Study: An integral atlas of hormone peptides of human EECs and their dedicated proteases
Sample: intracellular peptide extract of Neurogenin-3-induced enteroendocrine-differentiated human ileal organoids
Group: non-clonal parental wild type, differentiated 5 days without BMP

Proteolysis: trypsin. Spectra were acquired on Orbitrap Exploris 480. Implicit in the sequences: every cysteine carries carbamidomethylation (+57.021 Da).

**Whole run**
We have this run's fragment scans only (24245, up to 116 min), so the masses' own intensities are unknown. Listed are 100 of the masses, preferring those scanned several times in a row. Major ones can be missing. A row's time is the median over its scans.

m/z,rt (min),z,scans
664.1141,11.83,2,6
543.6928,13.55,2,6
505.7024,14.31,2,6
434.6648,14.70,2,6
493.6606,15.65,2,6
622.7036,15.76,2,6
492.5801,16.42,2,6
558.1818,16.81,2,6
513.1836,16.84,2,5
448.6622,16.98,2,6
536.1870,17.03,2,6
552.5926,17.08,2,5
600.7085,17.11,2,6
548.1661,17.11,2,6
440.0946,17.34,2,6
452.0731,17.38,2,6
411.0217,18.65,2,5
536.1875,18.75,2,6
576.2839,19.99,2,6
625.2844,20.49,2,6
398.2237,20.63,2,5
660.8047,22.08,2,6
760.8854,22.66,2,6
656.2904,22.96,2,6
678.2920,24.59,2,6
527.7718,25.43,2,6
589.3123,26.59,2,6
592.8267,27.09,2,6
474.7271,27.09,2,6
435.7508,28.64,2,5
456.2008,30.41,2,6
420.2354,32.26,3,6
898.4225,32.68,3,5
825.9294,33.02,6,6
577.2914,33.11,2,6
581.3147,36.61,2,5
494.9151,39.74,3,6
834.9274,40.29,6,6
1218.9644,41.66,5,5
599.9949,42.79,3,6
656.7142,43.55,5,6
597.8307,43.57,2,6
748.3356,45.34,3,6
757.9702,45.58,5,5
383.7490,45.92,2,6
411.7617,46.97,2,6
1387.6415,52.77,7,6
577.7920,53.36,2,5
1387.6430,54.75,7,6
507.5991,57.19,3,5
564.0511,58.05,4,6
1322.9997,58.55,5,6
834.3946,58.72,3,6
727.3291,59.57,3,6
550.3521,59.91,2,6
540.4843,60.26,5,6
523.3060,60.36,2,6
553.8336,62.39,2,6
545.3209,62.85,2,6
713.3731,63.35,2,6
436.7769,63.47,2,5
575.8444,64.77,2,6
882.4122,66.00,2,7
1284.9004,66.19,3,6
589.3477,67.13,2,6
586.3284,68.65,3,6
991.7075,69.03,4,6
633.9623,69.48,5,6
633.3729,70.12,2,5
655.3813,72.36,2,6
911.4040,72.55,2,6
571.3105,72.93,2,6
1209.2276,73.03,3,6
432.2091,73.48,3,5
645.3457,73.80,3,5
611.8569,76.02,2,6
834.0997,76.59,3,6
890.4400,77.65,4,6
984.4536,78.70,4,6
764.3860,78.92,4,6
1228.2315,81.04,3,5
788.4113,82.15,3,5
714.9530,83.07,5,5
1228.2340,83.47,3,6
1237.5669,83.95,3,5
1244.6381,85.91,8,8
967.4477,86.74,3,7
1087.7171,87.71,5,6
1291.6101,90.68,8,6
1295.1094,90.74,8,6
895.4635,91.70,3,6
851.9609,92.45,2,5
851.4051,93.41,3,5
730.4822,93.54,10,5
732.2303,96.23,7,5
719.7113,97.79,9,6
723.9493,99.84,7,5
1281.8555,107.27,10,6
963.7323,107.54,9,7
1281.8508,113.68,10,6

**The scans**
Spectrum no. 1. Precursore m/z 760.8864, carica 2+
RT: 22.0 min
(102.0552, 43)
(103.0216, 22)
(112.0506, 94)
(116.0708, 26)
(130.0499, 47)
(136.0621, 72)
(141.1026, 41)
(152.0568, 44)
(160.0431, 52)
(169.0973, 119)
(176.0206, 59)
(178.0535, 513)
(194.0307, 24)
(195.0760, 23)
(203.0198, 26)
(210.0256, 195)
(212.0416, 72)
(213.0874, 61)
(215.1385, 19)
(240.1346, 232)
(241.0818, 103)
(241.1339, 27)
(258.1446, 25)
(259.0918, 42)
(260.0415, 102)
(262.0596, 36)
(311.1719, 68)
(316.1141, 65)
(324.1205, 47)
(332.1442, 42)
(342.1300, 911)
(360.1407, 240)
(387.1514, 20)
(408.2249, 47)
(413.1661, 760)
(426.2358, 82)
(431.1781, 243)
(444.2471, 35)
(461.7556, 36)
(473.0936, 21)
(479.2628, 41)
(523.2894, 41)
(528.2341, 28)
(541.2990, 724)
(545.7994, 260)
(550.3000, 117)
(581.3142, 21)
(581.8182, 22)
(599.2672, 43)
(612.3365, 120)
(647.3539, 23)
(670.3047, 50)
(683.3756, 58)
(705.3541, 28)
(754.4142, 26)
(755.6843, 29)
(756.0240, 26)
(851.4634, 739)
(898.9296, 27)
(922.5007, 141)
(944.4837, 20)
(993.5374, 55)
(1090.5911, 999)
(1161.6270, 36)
Fragment assignments: 444.2471 y4, 541.2990 y5 +P, 612.3365 y6 +A, 683.3756 y7 +A, 754.4142 y8 +A, 851.4634 y9 +P, 426.2358 y9++, 922.5007 y10 +A, 461.7556 y10++, 993.5374 y11 +A, 1090.5911 y12 +P, 545.7994 y12++, 1161.6270 y13 +A, 581.3142 y13++, 130.0499 b1 +(ac)-S, 259.0918 b2 +E, 360.1407 b3 +T, 431.1781 b4 +A, 528.2341 b5 +P, 599.2672 b6 +A, 670.3047 b7 +A, 258.1446 y2-H2O, 523.2894 y5-H2O, 241.0818 b2-H2O, 342.1300 b3-H2O, 413.1661 b4-H2O, 102.0552 a1, 332.1442 a3, 141.1026 internal AP-CO, 169.0973 internal AP, 240.1346 internal APA, 311.1719 internal APAA, 408.2249 internal PAAPA, 479.2628 internal PAAPAA, 581.8182 y13++ M+1
Peptide: (ac)-SETAPAAPAAAPPAEK
Match confidence: 99%

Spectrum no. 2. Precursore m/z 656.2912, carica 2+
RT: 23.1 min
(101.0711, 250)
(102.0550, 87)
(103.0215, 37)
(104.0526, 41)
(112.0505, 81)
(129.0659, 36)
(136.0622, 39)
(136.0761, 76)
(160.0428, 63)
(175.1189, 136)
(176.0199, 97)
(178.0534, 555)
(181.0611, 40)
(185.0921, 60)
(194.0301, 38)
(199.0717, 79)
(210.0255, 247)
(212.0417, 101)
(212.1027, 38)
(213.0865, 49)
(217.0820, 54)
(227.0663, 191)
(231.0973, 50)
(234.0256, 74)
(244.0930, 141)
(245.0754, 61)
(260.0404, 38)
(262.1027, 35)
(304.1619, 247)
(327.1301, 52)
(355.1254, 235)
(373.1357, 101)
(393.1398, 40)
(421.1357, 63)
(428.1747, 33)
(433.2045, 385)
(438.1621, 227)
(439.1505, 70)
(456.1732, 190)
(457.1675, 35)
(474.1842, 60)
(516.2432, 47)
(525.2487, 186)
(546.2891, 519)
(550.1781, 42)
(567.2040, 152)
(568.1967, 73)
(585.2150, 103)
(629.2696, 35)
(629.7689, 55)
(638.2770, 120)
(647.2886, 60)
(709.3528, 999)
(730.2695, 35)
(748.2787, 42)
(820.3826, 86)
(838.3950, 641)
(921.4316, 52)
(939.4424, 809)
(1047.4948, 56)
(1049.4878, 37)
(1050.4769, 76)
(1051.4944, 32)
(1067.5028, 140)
Fragment assignments: 175.1189 y1 +R, 304.1619 y2 +E, 433.2045 y3 +E, 546.2891 y4 +L, 709.3528 y5 +Y, 838.3950 y6 +E, 939.4424 y7 +T, 1067.5028 y8 +Q, 245.0754 b2 +ED, 373.1357 b3 +Q, 474.1842 b4 +T, 820.3826 y6-H2O, 921.4316 y7-H2O, 1049.4878 y8-H2O, 1050.4769 y8-NH3, 525.2487 y8-H2O++, 227.0663 b2-H2O, 355.1254 b3-H2O, 456.1732 b4-H2O, 585.2150 b5-H2O, 748.2787 b6-H2O, 102.0550 a1, 217.0820 a2, 647.2886 precursor-H2O++, 213.0865 internal TE-H2O, 231.0973 internal TE, 244.0930 internal DQ, 101.0711 imm Q, 136.0761 imm Y
Peptide: EDQTEYLEER
Match confidence: 99%

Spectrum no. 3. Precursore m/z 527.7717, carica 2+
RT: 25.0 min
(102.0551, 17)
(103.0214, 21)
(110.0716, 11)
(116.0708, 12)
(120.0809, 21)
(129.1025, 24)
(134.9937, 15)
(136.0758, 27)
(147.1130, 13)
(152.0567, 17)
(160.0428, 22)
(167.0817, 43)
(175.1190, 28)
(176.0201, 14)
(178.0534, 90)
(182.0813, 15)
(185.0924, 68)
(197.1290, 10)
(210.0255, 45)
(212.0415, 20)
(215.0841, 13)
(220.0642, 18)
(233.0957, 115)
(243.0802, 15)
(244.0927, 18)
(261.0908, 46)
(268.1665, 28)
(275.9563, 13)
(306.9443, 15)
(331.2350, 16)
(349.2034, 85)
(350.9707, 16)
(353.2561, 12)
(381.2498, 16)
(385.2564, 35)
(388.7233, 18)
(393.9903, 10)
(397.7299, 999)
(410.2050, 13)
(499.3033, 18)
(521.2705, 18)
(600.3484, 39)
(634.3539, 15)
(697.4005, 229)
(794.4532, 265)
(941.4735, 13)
Fragment assignments: 175.1190 y1 +R, 385.2564 y3 +PI, 499.3033 y4 +N, 600.3484 y5 +T, 697.4005 y6 +P, 349.2034 y6++, 794.4532 y7 +P, 397.7299 y7++, 261.0908 b2 +EM, 388.7233 y7-H2O++, 243.0802 b2-H2O, 102.0551 a1, 233.0957 a2, 410.2050 internal PPTN
Peptide: EMPPTNPIR
Match confidence: 99%

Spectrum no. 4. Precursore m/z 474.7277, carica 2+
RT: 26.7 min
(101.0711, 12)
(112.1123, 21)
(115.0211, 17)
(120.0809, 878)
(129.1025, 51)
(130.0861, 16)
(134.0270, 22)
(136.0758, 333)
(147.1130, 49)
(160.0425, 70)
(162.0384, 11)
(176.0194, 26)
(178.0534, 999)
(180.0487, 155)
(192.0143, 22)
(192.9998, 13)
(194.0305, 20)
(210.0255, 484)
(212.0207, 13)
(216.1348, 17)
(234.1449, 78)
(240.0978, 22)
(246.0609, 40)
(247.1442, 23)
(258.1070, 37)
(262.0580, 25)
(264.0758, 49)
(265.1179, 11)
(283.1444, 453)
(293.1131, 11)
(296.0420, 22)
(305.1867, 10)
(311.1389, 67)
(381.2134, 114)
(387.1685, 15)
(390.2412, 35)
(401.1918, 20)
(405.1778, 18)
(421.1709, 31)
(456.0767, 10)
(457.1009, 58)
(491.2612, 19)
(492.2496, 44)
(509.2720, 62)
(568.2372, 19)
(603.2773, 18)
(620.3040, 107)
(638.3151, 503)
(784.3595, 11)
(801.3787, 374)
Fragment assignments: 147.1130 y1 +K, 234.1449 y2 +S, 381.2134 y3 +F, 509.2720 y4 +Q, 638.3151 y5 +E, 801.3787 y6 +Y, 401.1918 y6++, 311.1389 b2 +FY, 568.2372 b4 +EQ, 129.1025 y1-H2O, 130.0861 y1-NH3, 216.1348 y2-H2O, 491.2612 y4-H2O, 492.2496 y4-NH3, 620.3040 y5-H2O, 283.1444 a2, 240.0978 internal EQ-H2O, 258.1070 internal EQ, 265.1179 internal YE-CO, 293.1131 internal YE, 387.1685 internal EQF-H2O, 405.1778 internal EQF, 421.1709 internal YEQ, 101.0711 imm Q, 120.0809 imm F, 136.0758 imm Y
Peptide: FYEQFSK
Match confidence: 99%

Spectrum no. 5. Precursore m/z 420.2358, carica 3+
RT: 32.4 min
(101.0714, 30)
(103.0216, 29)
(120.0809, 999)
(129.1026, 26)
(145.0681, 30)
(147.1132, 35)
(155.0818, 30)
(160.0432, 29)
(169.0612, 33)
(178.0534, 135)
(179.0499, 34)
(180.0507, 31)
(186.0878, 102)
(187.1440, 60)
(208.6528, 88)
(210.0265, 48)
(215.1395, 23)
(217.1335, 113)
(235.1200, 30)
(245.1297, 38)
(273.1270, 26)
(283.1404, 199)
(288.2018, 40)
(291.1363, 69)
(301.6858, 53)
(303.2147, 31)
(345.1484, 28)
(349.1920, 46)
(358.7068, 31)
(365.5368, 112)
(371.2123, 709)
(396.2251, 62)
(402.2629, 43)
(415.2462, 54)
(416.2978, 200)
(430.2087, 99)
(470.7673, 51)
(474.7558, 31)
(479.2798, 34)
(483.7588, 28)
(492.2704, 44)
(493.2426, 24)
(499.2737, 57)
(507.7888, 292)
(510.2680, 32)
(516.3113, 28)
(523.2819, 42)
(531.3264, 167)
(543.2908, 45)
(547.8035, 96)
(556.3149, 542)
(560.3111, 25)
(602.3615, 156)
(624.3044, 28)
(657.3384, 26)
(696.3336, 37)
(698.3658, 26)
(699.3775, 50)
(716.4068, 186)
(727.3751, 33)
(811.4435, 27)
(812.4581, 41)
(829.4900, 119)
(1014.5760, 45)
Fragment assignments: 147.1132 y1 +K, 303.2147 y2 +R, 416.2978 y3 +L, 208.6528 y3++, 531.3264 y4 +D, 602.3615 y5 +A, 301.6858 y5++, 716.4068 y6 +N, 358.7068 y6++, 829.4900 y7 +L, 415.2462 y7++, 479.2798 y8++ +Q, 1014.5760 y9 +G, 507.7888 y9++, 556.3149 y10++ +P, 371.2123 y10+++, 245.1297 b2 +FP, 430.2087 b4 +GQ, 543.2908 b5 +L, 657.3384 b6 +N, 129.1026 y1-H2O, 699.3775 y6-NH3, 812.4581 y7-NH3, 470.7673 y8-NH3++, 499.2737 y9-NH3++, 547.8035 y10-NH3++, 217.1335 a2, 155.0818 internal PG, 186.0878 internal GQ, 283.1404 internal PGQ, 396.2251 internal PGQL, 510.2680 internal PGQLN, 101.0714 imm Q, 120.0809 imm F
Peptide: FPGQLNADLRK
Match confidence: 99%

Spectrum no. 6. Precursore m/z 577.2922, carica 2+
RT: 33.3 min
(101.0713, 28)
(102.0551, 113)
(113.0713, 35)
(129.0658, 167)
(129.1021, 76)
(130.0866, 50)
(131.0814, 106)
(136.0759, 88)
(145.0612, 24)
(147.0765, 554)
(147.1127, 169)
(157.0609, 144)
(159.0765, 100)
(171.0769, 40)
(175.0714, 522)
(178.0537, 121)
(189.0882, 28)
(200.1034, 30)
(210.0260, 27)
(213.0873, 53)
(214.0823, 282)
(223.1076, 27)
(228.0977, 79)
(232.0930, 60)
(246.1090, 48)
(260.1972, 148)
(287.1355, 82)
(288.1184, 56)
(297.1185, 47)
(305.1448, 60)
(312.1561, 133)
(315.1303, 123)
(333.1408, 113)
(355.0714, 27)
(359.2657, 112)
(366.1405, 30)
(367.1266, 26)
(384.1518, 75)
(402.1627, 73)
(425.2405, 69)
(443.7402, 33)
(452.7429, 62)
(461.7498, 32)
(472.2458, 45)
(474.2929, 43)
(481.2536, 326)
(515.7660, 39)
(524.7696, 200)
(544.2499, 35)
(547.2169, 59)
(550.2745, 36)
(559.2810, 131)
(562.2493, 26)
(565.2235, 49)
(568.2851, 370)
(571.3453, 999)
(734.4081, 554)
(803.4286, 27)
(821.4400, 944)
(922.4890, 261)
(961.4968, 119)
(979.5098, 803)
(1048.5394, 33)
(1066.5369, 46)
Fragment assignments: 147.1127 y1 +K, 260.1972 y2 +L, 359.2657 y3 +V, 474.2929 y4 +D, 571.3453 y5 +P, 734.4081 y6 +Y, 821.4400 y7 +S, 922.4890 y8 +T, 461.7498 y8++, 979.5098 y9 +G, 1066.5369 y10 +S, 175.0714 b2 +SS, 232.0930 b3 +G, 333.1408 b4 +T, 129.1021 y1-H2O, 130.0866 y1-NH3, 803.4286 y7-H2O, 452.7429 y8-H2O++, 961.4968 y9-H2O, 481.2536 y9-H2O++, 1048.5394 y10-H2O, 524.7696 y10-H2O++, 157.0609 b2-H2O, 214.0823 b3-H2O, 315.1303 b4-H2O, 402.1627 b5-H2O, 565.2235 b6-H2O, 147.0765 a2, 305.1448 a4, 568.2851 precursor-H2O++, 131.0814 internal GT-CO, 145.0612 internal SG, 159.0765 internal GT, 171.0769 internal TS-H2O, 189.0882 internal TS, 213.0873 internal PD, 228.0977 internal SGT-H2O, 246.1090 internal SGT, 312.1561 internal PDV, 425.2405 internal PDVL, 136.0759 imm Y
Peptide: SSGTSYPDVLK
Match confidence: 99%

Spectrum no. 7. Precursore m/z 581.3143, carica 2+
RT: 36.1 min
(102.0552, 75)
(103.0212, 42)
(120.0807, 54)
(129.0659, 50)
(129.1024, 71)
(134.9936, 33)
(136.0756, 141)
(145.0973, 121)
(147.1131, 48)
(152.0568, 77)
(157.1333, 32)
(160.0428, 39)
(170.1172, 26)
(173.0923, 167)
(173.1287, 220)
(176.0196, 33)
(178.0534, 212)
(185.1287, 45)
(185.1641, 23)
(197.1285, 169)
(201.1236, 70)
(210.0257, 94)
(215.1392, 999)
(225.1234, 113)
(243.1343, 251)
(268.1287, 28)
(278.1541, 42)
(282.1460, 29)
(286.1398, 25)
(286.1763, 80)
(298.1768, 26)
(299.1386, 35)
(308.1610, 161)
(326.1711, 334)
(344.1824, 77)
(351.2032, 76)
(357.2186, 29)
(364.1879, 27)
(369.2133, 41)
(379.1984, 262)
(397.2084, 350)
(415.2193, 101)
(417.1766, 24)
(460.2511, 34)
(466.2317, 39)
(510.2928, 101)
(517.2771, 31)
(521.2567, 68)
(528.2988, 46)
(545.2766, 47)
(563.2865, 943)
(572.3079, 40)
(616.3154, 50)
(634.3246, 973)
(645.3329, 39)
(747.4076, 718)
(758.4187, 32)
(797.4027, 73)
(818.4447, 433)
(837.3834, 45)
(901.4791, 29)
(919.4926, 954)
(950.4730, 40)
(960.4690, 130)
Fragment assignments: 147.1131 y1 +K, 278.1541 y2 +M, 379.1984 y3 +T, 466.2317 y4 +S, 563.2865 y5 +P, 282.1460 y5++, 634.3246 y6 +A, 747.4076 y7 +L, 818.4447 y8 +A, 919.4926 y9 +T, 460.2511 y9++, 243.1343 b2 +EI, 344.1824 b3 +T, 415.2193 b4 +A, 528.2988 b5 +L, 129.1024 y1-H2O, 545.2766 y5-H2O, 616.3154 y6-H2O, 901.4791 y9-H2O, 225.1234 b2-H2O, 326.1711 b3-H2O, 397.2084 b4-H2O, 510.2928 b5-H2O, 102.0552 a1, 215.1392 a2, 572.3079 precursor-H2O++, 145.0973 internal TA-CO, 157.1333 internal AL-CO, 173.0923 internal TA, 185.1287 internal AL, 268.1287 internal PST-H2O, 286.1398 internal PST, 286.1763 internal ITA, 369.2133 internal LAPS
Peptide: EITALAPSTMK
Match confidence: 99%

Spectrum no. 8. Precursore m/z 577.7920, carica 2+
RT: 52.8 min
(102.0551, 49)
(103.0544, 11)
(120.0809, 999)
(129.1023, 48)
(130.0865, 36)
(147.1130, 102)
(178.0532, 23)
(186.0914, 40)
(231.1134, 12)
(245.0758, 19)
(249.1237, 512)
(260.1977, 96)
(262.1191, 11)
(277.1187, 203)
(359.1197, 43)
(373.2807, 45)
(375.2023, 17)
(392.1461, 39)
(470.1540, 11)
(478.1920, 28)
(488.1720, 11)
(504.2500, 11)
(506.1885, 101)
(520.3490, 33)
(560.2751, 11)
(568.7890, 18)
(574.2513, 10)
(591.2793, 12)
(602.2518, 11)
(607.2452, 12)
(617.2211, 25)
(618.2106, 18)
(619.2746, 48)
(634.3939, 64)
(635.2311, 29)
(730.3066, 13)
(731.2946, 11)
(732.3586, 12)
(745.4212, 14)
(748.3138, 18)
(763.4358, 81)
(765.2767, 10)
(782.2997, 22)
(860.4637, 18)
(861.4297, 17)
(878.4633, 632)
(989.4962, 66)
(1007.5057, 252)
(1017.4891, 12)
Fragment assignments: 147.1130 y1 +K, 260.1977 y2 +L, 373.2807 y3 +I, 520.3490 y4 +F, 634.3939 y5 +N, 763.4358 y6 +E, 878.4633 y7 +D, 1007.5057 y8 +E, 277.1187 b2 +FE, 392.1461 b3 +D, 635.2311 b5 +EN, 782.2997 b6 +F, 129.1023 y1-H2O, 130.0865 y1-NH3, 745.4212 y6-H2O, 861.4297 y7-NH3, 989.4962 y8-H2O, 617.2211 b5-H2O, 618.2106 b5-NH3, 765.2767 b6-NH3, 249.1237 a2, 568.7890 precursor-H2O++, 245.0758 internal ED, 262.1191 internal NF, 359.1197 internal DEN, 375.2023 internal NFI, 506.1885 internal DENF, 102.0551 imm E, 120.0809 imm F
Peptide: FEDENFILK
Match confidence: 99%

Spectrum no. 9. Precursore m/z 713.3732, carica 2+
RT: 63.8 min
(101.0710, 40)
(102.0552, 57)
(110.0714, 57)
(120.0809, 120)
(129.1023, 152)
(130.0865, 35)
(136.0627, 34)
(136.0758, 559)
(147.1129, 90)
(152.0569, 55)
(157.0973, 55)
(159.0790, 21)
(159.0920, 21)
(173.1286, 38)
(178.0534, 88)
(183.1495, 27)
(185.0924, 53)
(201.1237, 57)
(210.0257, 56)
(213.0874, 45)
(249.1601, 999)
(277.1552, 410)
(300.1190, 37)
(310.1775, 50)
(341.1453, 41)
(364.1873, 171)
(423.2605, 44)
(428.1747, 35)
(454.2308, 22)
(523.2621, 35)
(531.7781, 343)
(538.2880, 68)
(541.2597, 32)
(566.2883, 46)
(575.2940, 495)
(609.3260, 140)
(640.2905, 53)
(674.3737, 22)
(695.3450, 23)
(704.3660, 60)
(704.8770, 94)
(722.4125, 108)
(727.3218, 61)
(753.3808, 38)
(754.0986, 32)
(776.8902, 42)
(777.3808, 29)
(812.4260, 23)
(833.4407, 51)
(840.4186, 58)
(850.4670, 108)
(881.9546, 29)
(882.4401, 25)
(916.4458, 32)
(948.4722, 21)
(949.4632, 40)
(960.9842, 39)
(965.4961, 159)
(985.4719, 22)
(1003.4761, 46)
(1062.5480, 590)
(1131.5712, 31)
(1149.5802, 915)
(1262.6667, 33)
Fragment assignments: 147.1129 y1 +K, 310.1775 y2 +Y, 423.2605 y3 +L, 538.2880 y4 +D, 609.3260 y5 +A, 722.4125 y6 +L, 850.4670 y7 +Q, 965.4961 y8 +D, 1062.5480 y9 +P, 531.7781 y9++, 1149.5802 y10 +S, 575.2940 y10++, 1262.6667 y11 +I, 277.1552 b2 +YI, 364.1873 b3 +S, 1003.4761 b9, 129.1023 y1-H2O, 130.0865 y1-NH3, 833.4407 y7-NH3, 948.4722 y8-NH3, 523.2621 y9-NH3++, 1131.5712 y10-H2O, 566.2883 y10-H2O++, 985.4719 b9-H2O, 249.1601 a2, 704.3660 precursor-H2O++, 157.0973 internal SP-CO, 173.1286 internal IS-CO, 185.0924 internal SP, 201.1237 internal IS, 213.0874 internal PD, 300.1190 internal SPD, 341.1453 internal PDQ, 454.2308 internal PDQL, 640.2905 internal PDQLAD, 101.0710 imm Q, 136.0758 imm Y
Peptide: YISPDQLADLYK
Match confidence: 99%

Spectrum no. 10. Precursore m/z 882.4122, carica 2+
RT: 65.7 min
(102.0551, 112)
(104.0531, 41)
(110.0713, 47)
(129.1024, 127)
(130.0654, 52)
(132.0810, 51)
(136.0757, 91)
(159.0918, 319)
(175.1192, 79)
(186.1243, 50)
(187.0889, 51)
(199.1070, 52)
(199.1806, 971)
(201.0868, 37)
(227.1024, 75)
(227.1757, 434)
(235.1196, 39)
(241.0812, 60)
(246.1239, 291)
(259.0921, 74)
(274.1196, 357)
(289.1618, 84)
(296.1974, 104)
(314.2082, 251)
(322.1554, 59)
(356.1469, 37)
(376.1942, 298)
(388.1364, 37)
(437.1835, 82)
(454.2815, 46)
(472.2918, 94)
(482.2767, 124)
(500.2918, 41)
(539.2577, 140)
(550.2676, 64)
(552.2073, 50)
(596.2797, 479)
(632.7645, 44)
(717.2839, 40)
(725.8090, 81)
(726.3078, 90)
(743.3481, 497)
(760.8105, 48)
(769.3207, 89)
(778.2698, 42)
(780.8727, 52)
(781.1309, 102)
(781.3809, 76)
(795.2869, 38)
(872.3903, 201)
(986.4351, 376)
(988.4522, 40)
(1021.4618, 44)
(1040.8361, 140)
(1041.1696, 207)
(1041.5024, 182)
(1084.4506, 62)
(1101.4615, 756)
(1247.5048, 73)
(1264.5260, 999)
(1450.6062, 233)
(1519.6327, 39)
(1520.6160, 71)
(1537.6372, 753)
Fragment assignments: 175.1192 y1 +R, 289.1618 y2 +N, 376.1942 y3 +S, 539.2577 y4 +Y, 596.2797 y5 +G, 743.3481 y6 +F, 872.3903 y7 +E, 986.4351 y8 +N, 1101.4615 y9 +D, 1264.5260 y10 +Y, 632.7645 y10++, 1450.6062 y11 +W, 725.8090 y11++, 1537.6372 y12 +S, 769.3207 y12++, 227.1757 b2 +LI, 314.2082 b3 +S, 500.2918 b4 +W, 1021.4618 b8, 1247.5048 y10-NH3, 1519.6327 y12-H2O, 1520.6160 y12-NH3, 760.8105 y12-NH3++, 296.1974 b3-H2O, 482.2767 b4-H2O, 199.1806 a2, 472.2918 a4, 246.1239 internal SW-CO, 274.1196 internal SW, 437.1835 internal SWY, 550.2676 internal ISWY, 552.2073 internal SWYD, 102.0551 imm E, 136.0757 imm Y, 159.0918 imm W, 726.3078 y11++ M+1
Peptide: LISWYDNEFGYSNR
Match confidence: 99%

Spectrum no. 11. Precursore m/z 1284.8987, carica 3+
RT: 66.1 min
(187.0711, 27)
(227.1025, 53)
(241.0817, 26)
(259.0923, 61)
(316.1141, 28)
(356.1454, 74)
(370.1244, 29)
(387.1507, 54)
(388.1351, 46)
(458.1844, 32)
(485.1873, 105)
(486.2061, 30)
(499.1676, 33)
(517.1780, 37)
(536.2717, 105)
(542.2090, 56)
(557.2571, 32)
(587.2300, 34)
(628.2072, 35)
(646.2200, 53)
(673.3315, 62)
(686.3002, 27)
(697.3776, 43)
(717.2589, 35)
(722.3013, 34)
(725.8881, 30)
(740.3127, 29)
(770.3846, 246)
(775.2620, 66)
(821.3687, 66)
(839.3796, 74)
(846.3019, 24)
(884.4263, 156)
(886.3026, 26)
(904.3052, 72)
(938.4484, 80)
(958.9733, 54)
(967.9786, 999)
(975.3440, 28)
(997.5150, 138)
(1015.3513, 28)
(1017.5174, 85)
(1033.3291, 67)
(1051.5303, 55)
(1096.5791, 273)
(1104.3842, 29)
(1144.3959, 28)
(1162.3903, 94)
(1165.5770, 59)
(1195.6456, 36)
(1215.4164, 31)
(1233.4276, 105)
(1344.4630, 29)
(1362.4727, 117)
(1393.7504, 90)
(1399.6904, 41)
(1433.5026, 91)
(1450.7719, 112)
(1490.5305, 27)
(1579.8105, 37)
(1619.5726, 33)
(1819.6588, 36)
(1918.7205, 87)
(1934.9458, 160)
Fragment assignments: 536.2717 y5, 673.3315 y6 +H, 770.3846 y7 +P, 884.4263 y8 +N, 997.5150 y9 +L, 1096.5791 y10 +V, 1195.6456 y11 +V, 1393.7504 y13 +PT, 697.3776 y13++, 1450.7719 y14 +G, 725.8881 y14++, 1579.8105 y15 +E, 1934.9458 y18 +PEE, 967.9786 y18++, 1017.5174 y19++ +V, 259.0923 b2 +EE, 388.1351 b3 +E, 517.1780 b4 +E, 646.2200 b5 +E, 775.2620 b6 +E, 904.3052 b7 +E, 1162.3903 b9 +EE, 1233.4276 b10 +A, 1362.4727 b11 +E, 1433.5026 b12 +A, 1490.5305 b13 +G, 1619.5726 b14 +E, 1819.6588 b16 +EA, 1918.7205 b17 +V, 958.9733 y18-H2O++, 241.0817 b2-H2O, 370.1244 b3-H2O, 499.1676 b4-H2O, 628.2072 b5-H2O, 886.3026 b7-H2O, 1215.4164 b10-H2O, 1344.4630 b11-H2O, 187.0711 internal GE, 227.1025 internal PE, 316.1141 internal GEE, 356.1454 internal PEE, 387.1507 internal EAGE, 485.1873 internal PEEE, 542.2090 internal PEEEG
Peptide: EEEEEEEEEAEAGEEAVPEEEGPTVVLNPHPSLGY
Match confidence: 99%

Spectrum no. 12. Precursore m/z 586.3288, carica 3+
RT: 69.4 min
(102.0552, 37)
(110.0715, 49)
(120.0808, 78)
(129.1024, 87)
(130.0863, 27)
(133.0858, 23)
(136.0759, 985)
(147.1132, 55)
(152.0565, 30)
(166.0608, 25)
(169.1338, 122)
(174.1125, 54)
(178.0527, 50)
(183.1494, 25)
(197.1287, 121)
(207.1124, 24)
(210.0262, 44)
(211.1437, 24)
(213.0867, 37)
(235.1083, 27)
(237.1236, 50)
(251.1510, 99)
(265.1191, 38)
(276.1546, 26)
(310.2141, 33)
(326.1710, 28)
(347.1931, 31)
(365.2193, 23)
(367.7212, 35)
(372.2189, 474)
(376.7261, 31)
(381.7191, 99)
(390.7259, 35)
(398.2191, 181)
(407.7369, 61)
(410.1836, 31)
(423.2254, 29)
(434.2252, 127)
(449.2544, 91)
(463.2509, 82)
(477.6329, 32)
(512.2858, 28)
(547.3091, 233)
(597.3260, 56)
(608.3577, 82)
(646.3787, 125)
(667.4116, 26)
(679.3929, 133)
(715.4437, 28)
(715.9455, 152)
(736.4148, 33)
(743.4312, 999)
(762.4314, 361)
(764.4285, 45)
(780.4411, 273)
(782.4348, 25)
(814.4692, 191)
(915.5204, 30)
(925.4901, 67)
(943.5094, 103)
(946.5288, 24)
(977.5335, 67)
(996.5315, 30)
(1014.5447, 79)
Fragment assignments: 147.1132 y1 +K, 276.1546 y2 +E, 347.1931 y3 +A, 434.2252 y4 +S, 547.3091 y5 +I, 646.3787 y6 +V, 743.4312 y7 +P, 372.2189 y7++, 814.4692 y8 +A, 407.7369 y8++, 977.5335 y9 +Y, 251.1510 b2 +IH, 398.2191 b3 +F, 608.3577 b5 +PL, 679.3929 b6 +A, 780.4411 b7 +T, 390.7259 b7++, 943.5094 b8 +Y, 1014.5447 b9 +A, 129.1024 y1-H2O, 130.0863 y1-NH3, 762.4314 b7-H2O, 381.7191 b7-H2O++, 925.4901 b8-H2O, 463.2509 b8-H2O++, 996.5315 b9-H2O, 169.1338 internal PV-CO, 183.1494 internal PL-CO, 197.1287 internal PV, 207.1124 internal YA-CO, 211.1437 internal PL, 235.1083 internal YA, 237.1236 internal TY-CO, 265.1191 internal TY, 310.2141 internal PVI, 597.3260 internal PVISAE, 102.0552 imm E, 110.0715 imm H, 120.0808 imm F, 136.0759 imm Y
Peptide: IHFPLATYAPVISAEK
Match confidence: 99%

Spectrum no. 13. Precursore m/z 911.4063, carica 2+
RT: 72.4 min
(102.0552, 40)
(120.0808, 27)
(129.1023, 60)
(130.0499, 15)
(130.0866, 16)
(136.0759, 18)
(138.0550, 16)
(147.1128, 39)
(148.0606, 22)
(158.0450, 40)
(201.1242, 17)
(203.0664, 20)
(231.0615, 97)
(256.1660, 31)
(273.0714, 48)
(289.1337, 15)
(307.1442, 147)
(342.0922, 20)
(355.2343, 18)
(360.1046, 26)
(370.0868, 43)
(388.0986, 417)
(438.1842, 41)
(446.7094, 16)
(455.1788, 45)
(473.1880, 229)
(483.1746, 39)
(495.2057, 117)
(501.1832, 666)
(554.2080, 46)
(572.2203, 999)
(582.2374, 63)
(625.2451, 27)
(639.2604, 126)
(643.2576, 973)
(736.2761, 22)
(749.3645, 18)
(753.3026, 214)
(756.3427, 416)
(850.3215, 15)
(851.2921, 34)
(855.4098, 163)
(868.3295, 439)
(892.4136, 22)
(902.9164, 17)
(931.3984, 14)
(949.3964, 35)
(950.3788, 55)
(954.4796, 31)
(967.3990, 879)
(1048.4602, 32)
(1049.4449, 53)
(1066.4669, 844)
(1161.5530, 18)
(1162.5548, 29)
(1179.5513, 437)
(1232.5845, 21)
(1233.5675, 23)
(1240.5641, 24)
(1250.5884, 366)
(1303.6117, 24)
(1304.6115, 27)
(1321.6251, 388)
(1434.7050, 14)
Fragment assignments: 147.1128 y1 +K, 307.1442 y2 +C, 438.1842 y3 +M, 495.2057 y4 +G, 582.2374 y5 +S, 639.2604 y6 +G, 753.3026 y7 +N, 868.3295 y8 +D, 967.3990 y9 +V, 1066.4669 y10 +V, 1179.5513 y11 +L, 1250.5884 y12 +A, 1321.6251 y13 +A, 1434.7050 y14 +I, 158.0450 b1 +(ac)-D, 273.0714 b2 +D, 388.0986 b3 +D, 501.1832 b4 +I, 572.2203 b5 +A, 643.2576 b6 +A, 756.3427 b7 +L, 855.4098 b8 +V, 954.4796 b9 +V, 1240.5641 b12 +DNG, 129.1023 y1-H2O, 130.0866 y1-NH3, 289.1337 y2-H2O, 736.2761 y7-NH3, 850.3215 y8-H2O, 949.3964 y9-H2O, 950.3788 y9-NH3, 1048.4602 y10-H2O, 1049.4449 y10-NH3, 1232.5845 y12-H2O, 1233.5675 y12-NH3, 1303.6117 y13-H2O, 370.0868 b3-H2O, 483.1746 b4-H2O, 554.2080 b5-H2O, 625.2451 b6-H2O, 130.0499 a1, 360.1046 a3, 473.1880 a4, 203.0664 internal DD-CO, 231.0615 internal DD, 256.1660 internal IAA, 355.2343 internal AALV, 1304.6115 y13-H2O M+1
Peptide: (ac)-DDDIAALVVDNGSGMCK
Match confidence: 99%

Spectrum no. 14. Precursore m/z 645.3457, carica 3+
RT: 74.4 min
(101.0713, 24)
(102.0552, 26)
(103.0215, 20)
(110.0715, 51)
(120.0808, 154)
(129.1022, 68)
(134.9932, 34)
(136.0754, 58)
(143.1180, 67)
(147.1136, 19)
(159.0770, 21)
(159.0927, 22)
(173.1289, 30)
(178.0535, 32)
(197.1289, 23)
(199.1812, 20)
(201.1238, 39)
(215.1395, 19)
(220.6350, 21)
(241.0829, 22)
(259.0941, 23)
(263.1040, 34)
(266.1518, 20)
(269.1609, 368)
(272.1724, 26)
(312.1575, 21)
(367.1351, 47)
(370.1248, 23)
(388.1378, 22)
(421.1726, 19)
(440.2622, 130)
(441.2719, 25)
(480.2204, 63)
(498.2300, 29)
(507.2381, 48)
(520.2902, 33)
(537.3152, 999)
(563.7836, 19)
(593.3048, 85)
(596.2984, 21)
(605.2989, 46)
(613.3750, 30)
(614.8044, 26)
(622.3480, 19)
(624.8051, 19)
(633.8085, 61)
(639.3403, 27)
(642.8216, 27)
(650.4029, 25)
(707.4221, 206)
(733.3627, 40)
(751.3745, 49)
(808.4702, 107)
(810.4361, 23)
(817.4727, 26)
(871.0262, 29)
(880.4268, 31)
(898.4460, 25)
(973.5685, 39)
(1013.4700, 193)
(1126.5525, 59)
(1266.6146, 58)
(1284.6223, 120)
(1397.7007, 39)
Fragment assignments: 272.1724 y2 +PR, 440.2622 y4 +PA, 220.6350 y4++, 537.3152 y5 +P, 269.1609 y5++, 650.4029 y6 +I, 707.4221 y7 +G, 808.4702 y8 +T, 367.1351 b3 +DNH, 480.2204 b4 +L, 593.3048 b5 +L, 751.3745 b7 +GT, 898.4460 b8 +F, 1013.4700 b9 +D, 507.2381 b9++, 1126.5525 b10 +L, 563.7836 b10++, 1284.6223 b12 +TG, 642.8216 b12++, 1397.7007 b13 +I, 520.2902 y5-NH3, 733.3627 b7-H2O, 880.4268 b8-H2O, 498.2300 b9-H2O++, 605.2989 b11-H2O++, 1266.6146 b12-H2O, 633.8085 b12-H2O++, 639.3403 precursor-H2O+++, 159.0770 internal GT, 197.1289 internal LT-H2O, 215.1395 internal LT, 263.1040 internal FD, 266.1518 internal PPA, 421.1726 internal GTFD, 110.0715 imm H, 120.0808 imm F
Peptide: DNHLLGTFDLTGIPPAPR
Match confidence: 99%

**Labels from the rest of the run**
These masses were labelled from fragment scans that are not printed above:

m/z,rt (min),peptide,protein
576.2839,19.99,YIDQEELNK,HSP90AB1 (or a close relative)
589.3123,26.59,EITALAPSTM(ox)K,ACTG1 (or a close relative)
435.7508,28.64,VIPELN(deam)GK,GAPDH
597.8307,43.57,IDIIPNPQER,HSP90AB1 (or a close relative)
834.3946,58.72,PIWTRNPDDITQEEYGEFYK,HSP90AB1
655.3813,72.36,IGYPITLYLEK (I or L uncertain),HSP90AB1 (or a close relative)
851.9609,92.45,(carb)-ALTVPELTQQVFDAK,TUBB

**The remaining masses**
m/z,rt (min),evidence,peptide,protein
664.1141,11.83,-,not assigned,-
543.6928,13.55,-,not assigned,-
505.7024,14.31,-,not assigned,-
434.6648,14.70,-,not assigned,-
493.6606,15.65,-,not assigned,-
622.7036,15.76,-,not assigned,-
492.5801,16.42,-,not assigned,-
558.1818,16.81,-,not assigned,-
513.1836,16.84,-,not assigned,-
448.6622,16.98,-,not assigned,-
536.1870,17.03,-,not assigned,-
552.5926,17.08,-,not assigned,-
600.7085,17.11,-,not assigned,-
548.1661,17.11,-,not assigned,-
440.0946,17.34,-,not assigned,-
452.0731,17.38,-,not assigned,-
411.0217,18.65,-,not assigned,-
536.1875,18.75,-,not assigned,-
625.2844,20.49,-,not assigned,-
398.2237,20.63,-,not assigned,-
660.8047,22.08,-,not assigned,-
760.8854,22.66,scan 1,(ac)-SETAPAAPAAAPPAEK,H1-2
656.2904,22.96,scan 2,EDQTEYLEER,HSP90AB1 (or a close relative)
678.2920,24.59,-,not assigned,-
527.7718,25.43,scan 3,EMPPTNPIR,SFN
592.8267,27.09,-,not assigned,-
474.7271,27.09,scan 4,FYEQFSK,HSP90AA1
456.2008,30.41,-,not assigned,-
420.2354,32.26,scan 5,FPGQLNADLRK,TUBB (or a close relative)
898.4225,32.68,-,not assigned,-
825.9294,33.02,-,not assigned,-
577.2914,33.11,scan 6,SSGTSYPDVLK,"PRSS1 of Bos taurus, a contaminant"
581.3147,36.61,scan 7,EITALAPSTMK,ACTG1 (or a close relative)
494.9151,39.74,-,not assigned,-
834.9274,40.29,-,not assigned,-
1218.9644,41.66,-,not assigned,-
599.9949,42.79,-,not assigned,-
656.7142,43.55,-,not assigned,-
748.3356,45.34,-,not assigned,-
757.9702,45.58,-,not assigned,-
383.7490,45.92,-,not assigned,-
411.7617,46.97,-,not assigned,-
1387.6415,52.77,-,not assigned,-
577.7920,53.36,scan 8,FEDENFILK,PPIA
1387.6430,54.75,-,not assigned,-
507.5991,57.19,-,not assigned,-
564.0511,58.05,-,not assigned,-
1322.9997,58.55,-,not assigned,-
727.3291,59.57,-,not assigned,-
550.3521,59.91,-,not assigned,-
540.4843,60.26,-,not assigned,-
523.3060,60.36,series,"probably an ethoxylated polymer, in a series with steps of C2H4O",-
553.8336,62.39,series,"probably an ethoxylated polymer, in a series with steps of C2H4O",-
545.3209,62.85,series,"probably an ethoxylated polymer, in a series with steps of C2H4O",-
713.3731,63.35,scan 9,YISPDQLADLYK,ENO1
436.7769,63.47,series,"probably an ethoxylated polymer, in a series with steps of C2H4O",-
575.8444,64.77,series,"probably an ethoxylated polymer, in a series with steps of C2H4O",-
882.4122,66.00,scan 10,LISWYDNEFGYSNR,GAPDH
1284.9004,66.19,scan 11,EEEEEEEEEAEAGEEAVPEEEGPTVVLNPHPSLGY,CHGA
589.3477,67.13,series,"probably an ethoxylated polymer, in a series with steps of C2H4O",-
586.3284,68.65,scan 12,IHFPLATYAPVISAEK,TUBA1B (or a close relative)
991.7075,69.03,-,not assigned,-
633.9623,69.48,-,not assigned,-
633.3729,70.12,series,"probably an ethoxylated polymer, in a series with steps of C2H4O",-
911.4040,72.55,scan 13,(ac)-DDDIAALVVDNGSGMCK,ACTB
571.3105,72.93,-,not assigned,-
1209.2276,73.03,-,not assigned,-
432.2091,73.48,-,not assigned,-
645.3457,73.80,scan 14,DNHLLGTFDLTGIPPAPR,HSPA5
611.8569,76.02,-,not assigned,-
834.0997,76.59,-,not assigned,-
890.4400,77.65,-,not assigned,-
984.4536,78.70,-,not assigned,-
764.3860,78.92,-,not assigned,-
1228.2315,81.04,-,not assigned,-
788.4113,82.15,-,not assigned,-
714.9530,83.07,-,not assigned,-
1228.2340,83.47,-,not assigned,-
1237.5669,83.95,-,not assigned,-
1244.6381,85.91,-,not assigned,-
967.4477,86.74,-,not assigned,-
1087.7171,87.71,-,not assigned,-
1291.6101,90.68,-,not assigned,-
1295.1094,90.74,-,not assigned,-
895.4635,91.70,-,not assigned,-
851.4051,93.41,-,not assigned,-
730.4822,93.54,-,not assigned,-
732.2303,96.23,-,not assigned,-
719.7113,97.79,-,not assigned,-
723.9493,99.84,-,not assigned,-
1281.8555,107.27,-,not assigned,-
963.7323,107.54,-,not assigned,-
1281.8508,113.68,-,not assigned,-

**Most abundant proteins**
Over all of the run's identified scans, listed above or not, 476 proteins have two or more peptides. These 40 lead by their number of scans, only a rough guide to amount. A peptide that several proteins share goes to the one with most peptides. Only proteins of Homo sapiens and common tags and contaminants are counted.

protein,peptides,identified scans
"Heat shock protein HSP 90-beta (HSP90AB1, P08238)",57,191
"Chromogranin-A (CHGA, P10645)",63,170
"Actin, cytoplasmic 2 (ACTG1, P63261)",41,134
"Tubulin beta chain (TUBB, P07437)",28,106
"Serine protease 1 (PRSS1, P00760, Bos taurus), a common contaminant",20,85
"Elongation factor 1-alpha 1 (EEF1A1, P68104) (or a close relative)",26,84
"Heat shock cognate 71 kDa protein (HSPA8, P11142)",31,77
"Tubulin alpha-1B chain (TUBA1B, P68363) (or a close relative)",28,72
"Elongation factor 2 (EEF2, P13639)",33,66
"Glyceraldehyde-3-phosphate dehydrogenase (GAPDH, P04406)",24,66
"Alpha-enolase (ENO1, P06733)",25,65
"Alpha-actinin-1 (ACTN1, P12814)",34,64
"Secretogranin-1 (CHGB, P05060)",14,64
"Pyruvate kinase PKM (PKM, P14618)",27,55
"Keratin, type II cytoskeletal 8 (KRT8, P05787)",30,51
"Fatty acid synthase (FASN, P49327)",39,49
"Heat shock protein HSP 90-alpha (HSP90AA1, P07900)",24,47
"Epidermal growth factor receptor (EGFR, P00533)",29,46
"Annexin A2 (ANXA2, P07355)",22,43
"Keratin, type I cytoskeletal 18 (KRT18, P05783)",27,42
"Peptidyl-prolyl cis-trans isomerase A (PPIA, P62937)",11,39
"Endoplasmin (HSP90B1, P14625)",25,38
"Peroxiredoxin-1 (PRDX1, Q06830)",15,38
"L-lactate dehydrogenase A chain (LDHA, P00338)",19,37
"Myosin-9 (MYH9, P35579)",34,36
"Fructose-bisphosphate aldolase A (ALDOA, P04075)",15,36
"Endoplasmic reticulum chaperone BiP (HSPA5, P11021)",20,35
"Heat shock 70 kDa protein 1A (HSPA1A, P0DMV8)",20,34
"Ezrin (EZR, P15311)",20,34
"60 kDa heat shock protein, mitochondrial (HSPD1, P10809)",20,33
"14-3-3 protein sigma (SFN, P31947)",12,33
"Protein disulfide-isomerase A3 (PDIA3, P30101)",19,31
"Keratin, type II cytoskeletal 7 (KRT7, P08729)",18,30
"Filamin-A (FLNA, P21333)",24,29
"Protein disulfide-isomerase (P4HB, P07237)",17,29
"Nucleoside diphosphate kinase B (NME2, P22392)",13,29
"Cofilin-1 (CFL1, P23528)",12,26
"Glutathione S-transferase P (GSTP1, P09211)",11,26
"Stress-70 protein, mitochondrial (HSPA9, P38646)",17,25
"Phosphoglycerate kinase 1 (PGK1, P00558)",14,24